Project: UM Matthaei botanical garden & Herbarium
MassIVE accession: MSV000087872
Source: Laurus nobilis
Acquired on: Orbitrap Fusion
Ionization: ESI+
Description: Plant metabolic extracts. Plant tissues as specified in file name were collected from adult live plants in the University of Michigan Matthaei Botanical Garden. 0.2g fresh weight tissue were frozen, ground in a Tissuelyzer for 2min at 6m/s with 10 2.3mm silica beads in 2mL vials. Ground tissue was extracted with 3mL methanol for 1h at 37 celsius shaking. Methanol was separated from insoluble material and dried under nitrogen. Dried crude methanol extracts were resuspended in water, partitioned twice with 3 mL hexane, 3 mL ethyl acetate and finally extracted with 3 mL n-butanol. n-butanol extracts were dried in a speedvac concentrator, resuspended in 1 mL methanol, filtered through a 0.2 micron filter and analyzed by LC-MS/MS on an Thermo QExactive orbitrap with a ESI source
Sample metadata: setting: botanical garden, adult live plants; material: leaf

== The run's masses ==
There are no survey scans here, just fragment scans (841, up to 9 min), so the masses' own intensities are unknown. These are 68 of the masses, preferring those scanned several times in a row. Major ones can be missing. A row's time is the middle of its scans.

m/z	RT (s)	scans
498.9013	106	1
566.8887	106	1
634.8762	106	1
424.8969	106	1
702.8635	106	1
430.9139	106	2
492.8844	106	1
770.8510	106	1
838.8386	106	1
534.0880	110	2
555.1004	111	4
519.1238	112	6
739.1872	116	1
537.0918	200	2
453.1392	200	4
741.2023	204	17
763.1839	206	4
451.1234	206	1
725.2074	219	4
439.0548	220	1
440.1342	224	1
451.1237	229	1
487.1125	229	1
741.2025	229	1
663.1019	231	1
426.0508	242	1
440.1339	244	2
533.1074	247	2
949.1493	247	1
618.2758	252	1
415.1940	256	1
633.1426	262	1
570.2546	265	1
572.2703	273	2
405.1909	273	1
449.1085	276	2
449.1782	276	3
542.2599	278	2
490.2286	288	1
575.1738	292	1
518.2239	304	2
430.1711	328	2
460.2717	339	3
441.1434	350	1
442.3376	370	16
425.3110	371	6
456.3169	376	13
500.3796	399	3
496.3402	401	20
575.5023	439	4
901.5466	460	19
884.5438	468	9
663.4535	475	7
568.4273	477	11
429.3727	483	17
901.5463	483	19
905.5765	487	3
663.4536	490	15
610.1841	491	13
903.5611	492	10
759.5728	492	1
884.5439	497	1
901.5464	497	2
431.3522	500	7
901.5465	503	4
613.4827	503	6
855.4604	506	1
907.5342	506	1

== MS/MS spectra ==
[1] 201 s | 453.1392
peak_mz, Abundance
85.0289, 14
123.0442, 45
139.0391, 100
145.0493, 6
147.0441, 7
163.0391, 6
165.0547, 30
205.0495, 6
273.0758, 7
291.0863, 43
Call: Likely formula C21H24O11 ([M+H]+, ion C21H25O11+). Likely class: Flavonoids.
Fragment ions:
85.0289: C4H5O2+
123.0442: C7H7O2+
139.0391: C7H7O3+
145.0493: C6H9O4+
147.0441: C9H7O2+
163.0391: C9H7O3+
165.0547: C9H9O3+
205.0495: C11H9O4+
273.0758: C15H13O5+
291.0863: C15H15O6+
Chance of each structure for C21H24O11 [M+H]+:
Catechin 7-O-glucopyranoside, OCC1OC(Oc2cc(O)c3c(c2)OC(c2ccc(O)c(O)c2)C(O)C3)C(O)C(O)C1O (0.50)
Catechin-5-O-glucoside, OCC1OC(Oc2cc(O)cc3c2CC(O)C(c2ccc(O)c(O)c2)O3)C(O)C(O)C1O (0.17)
Catechin 4'-O-glucopyranoside, OCC1OC(Oc2ccc(C3Oc4cc(O)cc(O)c4CC3O)cc2O)C(O)C(O)C1O (0.07)
Catechin 3'-glucoside, OCC1OC(Oc2cc(C3Oc4cc(O)cc(O)c4CC3O)ccc2O)C(O)C(O)C1O (0.05)
other (0.21)

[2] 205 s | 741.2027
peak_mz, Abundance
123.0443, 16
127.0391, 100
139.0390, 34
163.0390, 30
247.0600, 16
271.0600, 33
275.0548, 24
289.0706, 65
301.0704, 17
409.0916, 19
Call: Likely formula C36H36O17 ([M+H]+, ion C36H37O17+). Likely class: Flavonoids.
Fragment ions:
123.0443: C7H7O2+
127.0391: C6H7O3+
139.0390: C7H7O3+
163.0390: C9H7O3+
247.0600: C13H11O5+
271.0600: C15H11O5+
275.0548: C14H11O6+
289.0706: C15H13O6+
301.0704: C16H13O6+
409.0916: C22H17O8+
Chance of each structure for C36H36O17 [M+H]+:
7-O-Glucopyranosylcatechin-(4alpha->8)-catechin, OCC1OC(Oc2cc(O)c3c(c2)OC(c2ccc(O)c(O)c2)C(O)C3c2c(O)cc(O)c3c2OC(c2ccc(O)c(O)c2)C(O)C3)C(O)C(O)C1O (0.06)
OCC1OC(OC2C(c3ccc(O)c(O)c3)Oc3cc(O)cc(O)c3C2c2c(O)cc(O)c3c2OC(c2ccc(O)c(O)c2)C(O)C3)C(O)C(O)C1O (0.05)
other (0.89)

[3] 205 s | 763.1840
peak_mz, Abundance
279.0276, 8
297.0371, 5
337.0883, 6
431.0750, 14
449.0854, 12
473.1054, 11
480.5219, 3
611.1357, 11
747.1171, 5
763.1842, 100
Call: Comes out with scan 2, and the two masses fit one molecule, C36H36O17, as [M+H]+ there and [M+Na]+ here. Tentatively OCC1OC(OC2Cc3c(O)cc(O)c(C4c5c(O)cc(O)cc5OC(c5ccc(O)c(O)c5)C4O)c3OC2c2ccc(O)c(O)c2)C(O)C(O)C1O or a related isomer (C36H36O17, [M+Na]+). Likely class: Flavonoids. This ion alone may not settle the call.
Fragment ions:
279.0276: C14H8NaO5+
297.0371: C14H10NaO6+
337.0883: C14H18NaO8+
473.1054: C21H22NaO11+
611.1357: C28H28NaO14+
763.1842: C36H36NaO17+ precursor

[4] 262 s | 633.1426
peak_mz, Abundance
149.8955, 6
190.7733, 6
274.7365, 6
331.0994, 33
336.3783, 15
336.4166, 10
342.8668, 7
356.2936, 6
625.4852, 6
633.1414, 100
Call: Tentatively RUTIN, CC1OC(OCC2OC(Oc3c(-c4ccc(O)c(O)c4)oc4cc(O)cc(O)c4c3=O)C(O)C(O)C2O)C(O)C(O)C1O or a related isomer (C27H30O16, [M+Na]+).

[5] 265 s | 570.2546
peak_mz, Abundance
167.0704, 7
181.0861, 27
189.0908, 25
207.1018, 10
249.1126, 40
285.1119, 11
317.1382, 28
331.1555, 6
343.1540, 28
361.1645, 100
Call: Tentatively COc1cc(C2Oc3c(OC)cc(CCCO)cc3C2COC2OC(CO)C(O)C(O)C2O)cc(OC)c1O or a related isomer (C27H36O12, [M+NH4]+). Likely class: 2-arylbenzofuran flavonoids.
Fragment ions:
167.0704: C9H11O3+
181.0861: C10H13O3+
189.0908: C12H13O2+
207.1018: C12H15O3+
249.1126: C14H17O4+
285.1119: C17H17O4+
317.1382: C18H21O5+
331.1555: C19H23O5+
343.1540: C20H23O5+
361.1645: C20H25O6+

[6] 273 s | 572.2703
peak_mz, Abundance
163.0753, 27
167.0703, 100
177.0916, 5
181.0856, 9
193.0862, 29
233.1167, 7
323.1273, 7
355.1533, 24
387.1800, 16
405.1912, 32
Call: Tentatively Ssioriside, COc1cc(CC(CO)C(COC2OCC(O)C(O)C2O)Cc2cc(OC)c(O)c(OC)c2)cc(OC)c1O or a related isomer (C27H38O12, [M+NH4]+). Likely class: Lignan glycosides.
Fragment ions:
163.0753: C10H11O2+
167.0703: C9H11O3+
177.0916: C11H13O2+
181.0856: C10H13O3+
193.0862: C11H13O3+
233.1167: C14H17O3+
405.1912: C22H29O7+

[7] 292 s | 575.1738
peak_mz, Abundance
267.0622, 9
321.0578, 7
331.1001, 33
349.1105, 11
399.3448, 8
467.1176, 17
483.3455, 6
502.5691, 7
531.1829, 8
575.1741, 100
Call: [M+Na]+ of C26H32O13; probably benzyl 2-neohesperidosyloxy-6-hydroxybenzoate, CC1OC(OC2C(Oc3cccc(O)c3C(=O)OCc3ccccc3)OC(CO)C(O)C2O)C(O)C(O)C1O or a near isomer. Likely class: Organooxygen compounds.
Fragment ions:
267.0622: C14H12NaO4+
321.0578: C13H14NaO8+
331.1001: C12H20NaO9+
349.1105: C12H22NaO10+
531.1829: C25H32NaO11+ (CO2 lost)
575.1741: C26H32NaO13+ precursor
Chance of each structure for C26H32O13 [M+Na]+:
benzyl 2-neohesperidosyloxy-6-hydroxybenzoate, CC1OC(OC2C(Oc3cccc(O)c3C(=O)OCc3ccccc3)OC(CO)C(O)C2O)C(O)C(O)C1O (0.48)
CC1OC(OC2C(O)C(CO)OC(Oc3cccc(O)c3C(=O)OCc3ccccc3)C2O)C(O)C(O)C1O (0.03)
other (0.49)

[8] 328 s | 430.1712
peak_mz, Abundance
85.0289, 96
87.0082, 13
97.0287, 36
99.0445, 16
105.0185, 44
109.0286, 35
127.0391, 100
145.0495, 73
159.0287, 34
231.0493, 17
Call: Tentatively C=CCc1ccc(OC2OC(COC(=O)CC(=O)O)C(O)C(O)C2O)c(OC)c1 or a related isomer (C19H24O10, [M+NH4]+).
Fragment ions:
85.0289: C4H5O2+
87.0082: C3H3O3+
97.0287: C5H5O2+
99.0445: C5H7O2+
105.0185: C3H5O4+
109.0286: C6H5O2+
127.0391: C6H7O3+
145.0495: C6H9O4+
159.0287: C6H7O5+
231.0493: C9H11O7+
Chance of each structure for C19H24O10 [M+NH4]+:
C=CCc1ccc(OC2OC(COC(=O)CC(=O)O)C(O)C(O)C2O)c(OC)c1 (0.26)
other (0.74)

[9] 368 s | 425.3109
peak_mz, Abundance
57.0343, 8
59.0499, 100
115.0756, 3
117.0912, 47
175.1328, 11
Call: Putatively PPG (7) (C21H44O8, [M+H]+): CC(O)COC(C)COC(C)COC(C)COC(C)COC(C)COC(C)CO. Compound class: Organooxygen compounds.
Fragment ions:
57.0343: C3H5O+
59.0499: C3H7O+
115.0756: C6H11O2+
117.0912: C6H13O2+
175.1328: C9H19O3+

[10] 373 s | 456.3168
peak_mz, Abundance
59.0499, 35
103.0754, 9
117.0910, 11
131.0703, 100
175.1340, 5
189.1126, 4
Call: Likely formula C21H42O9 ([M+NH4]+, ion C21H46NO9+). Likely class: Organooxygen compounds.
Fragment ions:
59.0499: C3H7O+
103.0754: C5H11O2+
117.0910: C6H13O2+
131.0703: C6H11O3+
175.1340: C9H19O3+
Chance of each structure for C21H42O9 [M+NH4]+:
CC(O)COC(C)COC(C)COC(C)COC(C)COC(C)COC(C)C(=O)O (in silico) (0.15)
CC(O)COC(C)COC(C)COC(C)COC(C)COC(C)COCCC(=O)O (0.05)
other (0.80)

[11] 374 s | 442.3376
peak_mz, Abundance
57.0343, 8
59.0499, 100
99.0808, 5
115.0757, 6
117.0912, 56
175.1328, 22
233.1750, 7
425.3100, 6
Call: Comes out with scan 9, and together they fit one molecule, C21H44O8, as [M+H]+ there and [M+NH4]+ here. Likely PPG (7), CC(O)COC(C)COC(C)COC(C)COC(C)COC(C)COC(C)CO (C21H44O8, [M+NH4]+). Likely class: Organooxygen compounds.
Fragment ions:
57.0343: C3H5O+
59.0499: C3H7O+
99.0808: C6H11O+
115.0757: C6H11O2+
117.0912: C6H13O2+
175.1328: C9H19O3+
233.1750: C12H25O4+
425.3100: C21H45O8+ (NH3 lost)
Chance of each structure for C21H44O8 [M+NH4]+:
PPG (7), CC(O)COC(C)COC(C)COC(C)COC(C)COC(C)COC(C)CO (0.86)
CC(O)COCC(C)OCC(C)OCC(C)OCC(C)OCC(C)OCC(C)O (0.03)
other (0.11)

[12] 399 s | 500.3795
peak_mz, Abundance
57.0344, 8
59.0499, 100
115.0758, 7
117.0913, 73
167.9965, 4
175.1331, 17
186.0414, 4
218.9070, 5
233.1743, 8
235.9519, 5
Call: Likely PPG (8), CC(O)COC(C)COC(C)COC(C)COC(C)COC(C)COC(C)COC(C)CO (C24H50O9, [M+NH4]+). Likely class: Organooxygen compounds.
Fragment ions:
57.0344: C3H5O+
59.0499: C3H7O+
115.0758: C6H11O2+
117.0913: C6H13O2+
175.1331: C9H19O3+
233.1743: C12H25O4+
Chance of each structure for C24H50O9 [M+NH4]+:
PPG (8), CC(O)COC(C)COC(C)COC(C)COC(C)COC(C)COC(C)COC(C)CO (0.72)
CC(O)COC(C)COC(C)COC(C)COCC(C)OCC(C)OCC(C)OCC(C)O (0.06)
other (0.22)

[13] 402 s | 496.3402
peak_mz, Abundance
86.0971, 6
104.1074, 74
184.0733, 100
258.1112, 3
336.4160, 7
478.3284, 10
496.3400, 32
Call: lysophosphatidylcholine; LPC 16:0; C24H50NO7P; [M+H]+. The spectrum gives chain length, not branching or attachment site.
Fragment ions:
86.0971: C5H12N+
104.1074: C5H14NO+
184.0733: C5H15NO4P+
478.3284: C24H49NO6P+ (H2O lost)
496.3400: C24H51NO7P+ precursor

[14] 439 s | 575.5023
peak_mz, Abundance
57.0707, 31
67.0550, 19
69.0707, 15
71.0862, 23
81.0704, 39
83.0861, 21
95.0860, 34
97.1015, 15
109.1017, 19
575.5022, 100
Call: Likely formula C37H68O5 ([M+H-H2O]+, ion C37H67O4+). Likely class: Glycerolipids.
Fragment ions:
57.0707: C4H9+
67.0550: C5H7+
69.0707: C5H9+
71.0862: C5H11+
81.0704: C6H9+
83.0861: C6H11+
95.0860: C7H11+
97.1015: C7H13+
109.1017: C8H13+
575.5022: C37H67O4+ precursor

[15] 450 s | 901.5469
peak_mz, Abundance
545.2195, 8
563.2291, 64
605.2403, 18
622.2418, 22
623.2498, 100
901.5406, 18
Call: Tentatively C=CC1=C(C)C2=NC1=CC1=NC(=C(CC)C1=CO)C=c1[nH]c3c(c1C)C(=O)C(O)(C(=O)OC)C=3C1=NC(=C2)C(C)C1CCC(=O)OCC=C(C)CCCC(C)CCCC(C)CCCC(C)C or a related isomer (C55H72N4O7, [M+H]+).
Fragment ions:
545.2195: C33H29N4O4+
563.2291: C33H31N4O5+
605.2403: C35H33N4O6+
622.2418: C35H34N4O7+•
623.2498: C35H35N4O7+
901.5406: C55H73N4O7+ precursor

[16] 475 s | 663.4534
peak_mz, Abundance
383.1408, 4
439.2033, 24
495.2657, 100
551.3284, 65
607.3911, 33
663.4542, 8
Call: [M+H]+ of Tris(2,4-di-tert-butylphenyl)phosphate (C42H63O4P); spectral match. CC(C)(C)c1ccc(OP(=O)(Oc2ccc(C(C)(C)C)cc2C(C)(C)C)Oc2ccc(C(C)(C)C)cc2C(C)(C)C)c(C(C)(C)C)c1. (Organic phosphoric acids and derivatives).
Fragment ions:
383.1408: C22H24O4P+
439.2033: C26H32O4P+
495.2657: C30H40O4P+
551.3284: C34H48O4P+
607.3911: C38H56O4P+ (C4H8 lost)
663.4542: C42H64O4P+ precursor

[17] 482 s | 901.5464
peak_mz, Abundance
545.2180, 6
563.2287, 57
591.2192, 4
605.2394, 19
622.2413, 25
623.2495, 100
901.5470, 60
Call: Tentatively C=CC1=C(C)C2=NC1=CC1=NC(=C(CC)C1=CO)C=c1[nH]c3c(c1C)C(=O)C(O)(C(=O)OC)C=3C1=NC(=C2)C(C)C1CCC(=O)OCC=C(C)CCCC(C)CCCC(C)CCCC(C)C or a related isomer (C55H72N4O7, [M+H]+).
Fragment ions:
545.2180: C33H29N4O4+
563.2287: C33H31N4O5+
605.2394: C35H33N4O6+
622.2413: C35H34N4O7+•
623.2495: C35H35N4O7+
901.5470: C55H73N4O7+ precursor

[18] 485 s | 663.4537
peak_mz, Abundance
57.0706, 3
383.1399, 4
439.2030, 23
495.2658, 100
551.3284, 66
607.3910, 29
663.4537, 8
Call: Putatively Tris(2,4-di-tert-butylphenyl)phosphate (C42H63O4P, [M+H]+): CC(C)(C)c1ccc(OP(=O)(Oc2ccc(C(C)(C)C)cc2C(C)(C)C)Oc2ccc(C(C)(C)C)cc2C(C)(C)C)c(C(C)(C)C)c1. (Organic acids and derivatives / Organic phosphoric acids and derivatives).
Fragment ions:
383.1399: C22H24O4P+
439.2030: C26H32O4P+
495.2658: C30H40O4P+
551.3284: C34H48O4P+
607.3910: C38H56O4P+ (C4H8 lost)
663.4537: C42H64O4P+ precursor

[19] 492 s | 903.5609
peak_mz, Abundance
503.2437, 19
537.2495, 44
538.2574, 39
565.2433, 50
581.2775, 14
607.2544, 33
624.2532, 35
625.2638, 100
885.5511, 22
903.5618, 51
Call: Tentatively C=Cc1c(C)c2cc3nc(c4c5nc(cc6[nH]c(cc1[nH]2)c(C)c6CC)C(C)=C5C(=O)OC4(O)C(=O)OC)C(CCC(=O)OCC=C(C)CCCC(C)CCCC(C)CCCC(C)C)C3C or a related isomer (C55H74N4O7, [M+H]+). Likely class: Tetrapyrroles and derivatives.
Fragment ions:
537.2495: C32H33N4O4+
565.2433: C33H33N4O5+
581.2775: C34H37N4O5+
607.2544: C35H35N4O6+
625.2638: C35H37N4O7+
885.5511: C55H73N4O6+ (H2O lost)
903.5618: C55H75N4O7+ precursor

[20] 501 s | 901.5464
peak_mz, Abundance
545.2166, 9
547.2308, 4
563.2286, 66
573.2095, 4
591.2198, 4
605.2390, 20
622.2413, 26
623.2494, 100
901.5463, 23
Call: Tentatively C=CC1=C(C)C2=NC1=CC1=NC(=C(CC)C1=CO)C=c1[nH]c3c(c1C)C(=O)C(O)(C(=O)OC)C=3C1=NC(=C2)C(C)C1CCC(=O)OCC=C(C)CCCC(C)CCCC(C)CCCC(C)C or a related isomer (C55H72N4O7, [M+H]+).
Fragment ions:
563.2286: C33H31N4O5+
605.2390: C35H33N4O6+
622.2413: C35H34N4O7+•
623.2494: C35H35N4O7+
901.5463: C55H73N4O7+ precursor

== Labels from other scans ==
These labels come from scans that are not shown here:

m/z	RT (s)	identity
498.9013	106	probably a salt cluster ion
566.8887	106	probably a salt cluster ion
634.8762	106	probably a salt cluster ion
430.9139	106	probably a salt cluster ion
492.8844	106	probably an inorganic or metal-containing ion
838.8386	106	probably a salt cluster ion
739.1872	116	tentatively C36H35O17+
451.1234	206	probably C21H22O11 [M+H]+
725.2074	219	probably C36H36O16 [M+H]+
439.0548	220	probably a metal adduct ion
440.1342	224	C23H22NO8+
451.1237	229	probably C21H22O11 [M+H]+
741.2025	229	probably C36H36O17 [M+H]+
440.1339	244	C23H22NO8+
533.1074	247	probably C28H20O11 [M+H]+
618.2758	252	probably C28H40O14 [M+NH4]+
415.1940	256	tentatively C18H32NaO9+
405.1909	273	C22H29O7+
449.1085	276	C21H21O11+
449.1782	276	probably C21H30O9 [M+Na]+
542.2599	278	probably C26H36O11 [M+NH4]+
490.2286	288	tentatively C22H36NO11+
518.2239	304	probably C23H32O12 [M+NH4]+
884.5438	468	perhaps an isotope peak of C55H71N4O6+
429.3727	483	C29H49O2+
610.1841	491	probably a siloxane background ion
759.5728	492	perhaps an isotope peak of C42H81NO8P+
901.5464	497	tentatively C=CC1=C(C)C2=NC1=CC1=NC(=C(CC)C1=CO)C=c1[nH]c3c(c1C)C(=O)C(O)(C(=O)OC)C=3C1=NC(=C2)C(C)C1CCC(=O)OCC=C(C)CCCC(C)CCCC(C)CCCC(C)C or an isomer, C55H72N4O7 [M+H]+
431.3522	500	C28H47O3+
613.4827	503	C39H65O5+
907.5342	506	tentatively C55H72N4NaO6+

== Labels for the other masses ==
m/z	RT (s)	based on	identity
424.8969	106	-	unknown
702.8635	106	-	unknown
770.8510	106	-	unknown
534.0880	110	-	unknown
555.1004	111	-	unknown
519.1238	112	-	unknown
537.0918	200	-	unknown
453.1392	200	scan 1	probably C21H24O11 [M+H]+
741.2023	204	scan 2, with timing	probably [M+H]+ of the molecule that gives 763.1839 (C36H36O17)
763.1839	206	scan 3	tentatively OCC1OC(OC2Cc3c(O)cc(O)c(C4c5c(O)cc(O)cc5OC(c5ccc(O)c(O)c5)C4O)c3OC2c2ccc(O)c(O)c2)C(O)C(O)C1O or an isomer, C36H36O17 [M+Na]+
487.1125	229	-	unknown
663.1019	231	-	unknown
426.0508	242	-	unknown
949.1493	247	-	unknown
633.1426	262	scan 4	tentatively RUTIN or an isomer, C27H30O16 [M+Na]+
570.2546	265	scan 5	tentatively COc1cc(C2Oc3c(OC)cc(CCCO)cc3C2COC2OC(CO)C(O)C(O)C2O)cc(OC)c1O or an isomer, C27H36O12 [M+NH4]+
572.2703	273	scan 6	tentatively Ssioriside or an isomer, C27H38O12 [M+NH4]+
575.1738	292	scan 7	likely benzyl 2-neohesperidosyloxy-6-hydroxybenzoate or an isomer, C26H32O13 [M+Na]+
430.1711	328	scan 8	tentatively C=CCc1ccc(OC2OC(COC(=O)CC(=O)O)C(O)C(O)C2O)c(OC)c1 or an isomer, C19H24O10 [M+NH4]+
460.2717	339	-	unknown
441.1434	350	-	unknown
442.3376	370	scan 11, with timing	probably [M+NH4]+ of the molecule that gives 425.3110 (putatively PPG (7)), usually a lab contaminant
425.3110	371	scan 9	putatively PPG (7), C21H44O8 [M+H]+, usually a lab contaminant
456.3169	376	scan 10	probably C21H42O9 [M+NH4]+
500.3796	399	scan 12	likely PPG (8), C24H50O9 [M+NH4]+, usually a lab contaminant
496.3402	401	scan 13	LPC 16:0, C24H50NO7P [M+H]+
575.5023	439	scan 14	probably C37H68O5 [M+H-H2O]+
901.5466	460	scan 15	tentatively C=CC1=C(C)C2=NC1=CC1=NC(=C(CC)C1=CO)C=c1[nH]c3c(c1C)C(=O)C(O)(C(=O)OC)C=3C1=NC(=C2)C(C)C1CCC(=O)OCC=C(C)CCCC(C)CCCC(C)CCCC(C)C or an isomer, C55H72N4O7 [M+H]+
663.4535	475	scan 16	putatively Tris(2,4-di-tert-butylphenyl)phosphate, C42H63O4P [M+H]+, usually a lab contaminant
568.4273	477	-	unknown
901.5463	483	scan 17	tentatively C=CC1=C(C)C2=NC1=CC1=NC(=C(CC)C1=CO)C=c1[nH]c3c(c1C)C(=O)C(O)(C(=O)OC)C=3C1=NC(=C2)C(C)C1CCC(=O)OCC=C(C)CCCC(C)CCCC(C)CCCC(C)C or an isomer, C55H72N4O7 [M+H]+
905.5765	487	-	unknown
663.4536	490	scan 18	putatively Tris(2,4-di-tert-butylphenyl)phosphate, C42H63O4P [M+H]+, usually a lab contaminant
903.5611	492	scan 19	tentatively C=Cc1c(C)c2cc3nc(c4c5nc(cc6[nH]c(cc1[nH]2)c(C)c6CC)C(C)=C5C(=O)OC4(O)C(=O)OC)C(CCC(=O)OCC=C(C)CCCC(C)CCCC(C)CCCC(C)C)C3C or an isomer, C55H74N4O7 [M+H]+
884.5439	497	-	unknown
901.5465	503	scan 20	tentatively C=CC1=C(C)C2=NC1=CC1=NC(=C(CC)C1=CO)C=c1[nH]c3c(c1C)C(=O)C(O)(C(=O)OC)C=3C1=NC(=C2)C(C)C1CCC(=O)OCC=C(C)CCCC(C)CCCC(C)CCCC(C)C or an isomer, C55H72N4O7 [M+H]+
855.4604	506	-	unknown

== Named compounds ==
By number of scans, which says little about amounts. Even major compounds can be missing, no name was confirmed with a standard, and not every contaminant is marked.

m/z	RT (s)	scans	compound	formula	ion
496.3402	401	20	LPC 16:0	C24H50NO7P	[M+H]+
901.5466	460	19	tentatively C=CC1=C(C)C2=NC1=CC1=NC(=C(CC)C1=CO)C=c1[nH]c3c(c1C)C(=O)C(O)(C(=O)OC)C=3C1=NC(=C2)C(C)C1CCC(=O)OCC=C(C)CCCC(C)CCCC(C)CCCC(C)C or an isomer	C55H72N4O7	[M+H]+
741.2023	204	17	tentatively OCC1OC(OC2Cc3c(O)cc(O)c(C4c5c(O)cc(O)cc5OC(c5ccc(O)c(O)c5)C4O)c3OC2c2ccc(O)c(O)c2)C(O)C(O)C1O or an isomer	C36H36O17	probably [M+H]+
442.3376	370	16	putatively PPG (7), usually a lab contaminant	C21H44O8	probably [M+NH4]+
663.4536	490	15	putatively Tris(2,4-di-tert-butylphenyl)phosphate, usually a lab contaminant	C42H63O4P	[M+H]+
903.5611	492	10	tentatively C=Cc1c(C)c2cc3nc(c4c5nc(cc6[nH]c(cc1[nH]2)c(C)c6CC)C(C)=C5C(=O)OC4(O)C(=O)OC)C(CCC(=O)OCC=C(C)CCCC(C)CCCC(C)CCCC(C)C)C3C or an isomer	C55H74N4O7	[M+H]+
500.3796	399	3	likely PPG (8), usually a lab contaminant	C24H50O9	[M+NH4]+
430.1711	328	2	tentatively C=CCc1ccc(OC2OC(COC(=O)CC(=O)O)C(O)C(O)C2O)c(OC)c1 or an isomer	C19H24O10	[M+NH4]+
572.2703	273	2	tentatively Ssioriside or an isomer	C27H38O12	[M+NH4]+
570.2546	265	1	tentatively COc1cc(C2Oc3c(OC)cc(CCCO)cc3C2COC2OC(CO)C(O)C(O)C2O)cc(OC)c1O or an isomer	C27H36O12	[M+NH4]+
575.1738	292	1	likely benzyl 2-neohesperidosyloxy-6-hydroxybenzoate or an isomer	C26H32O13	[M+Na]+
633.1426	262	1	tentatively RUTIN or an isomer	C27H30O16	[M+Na]+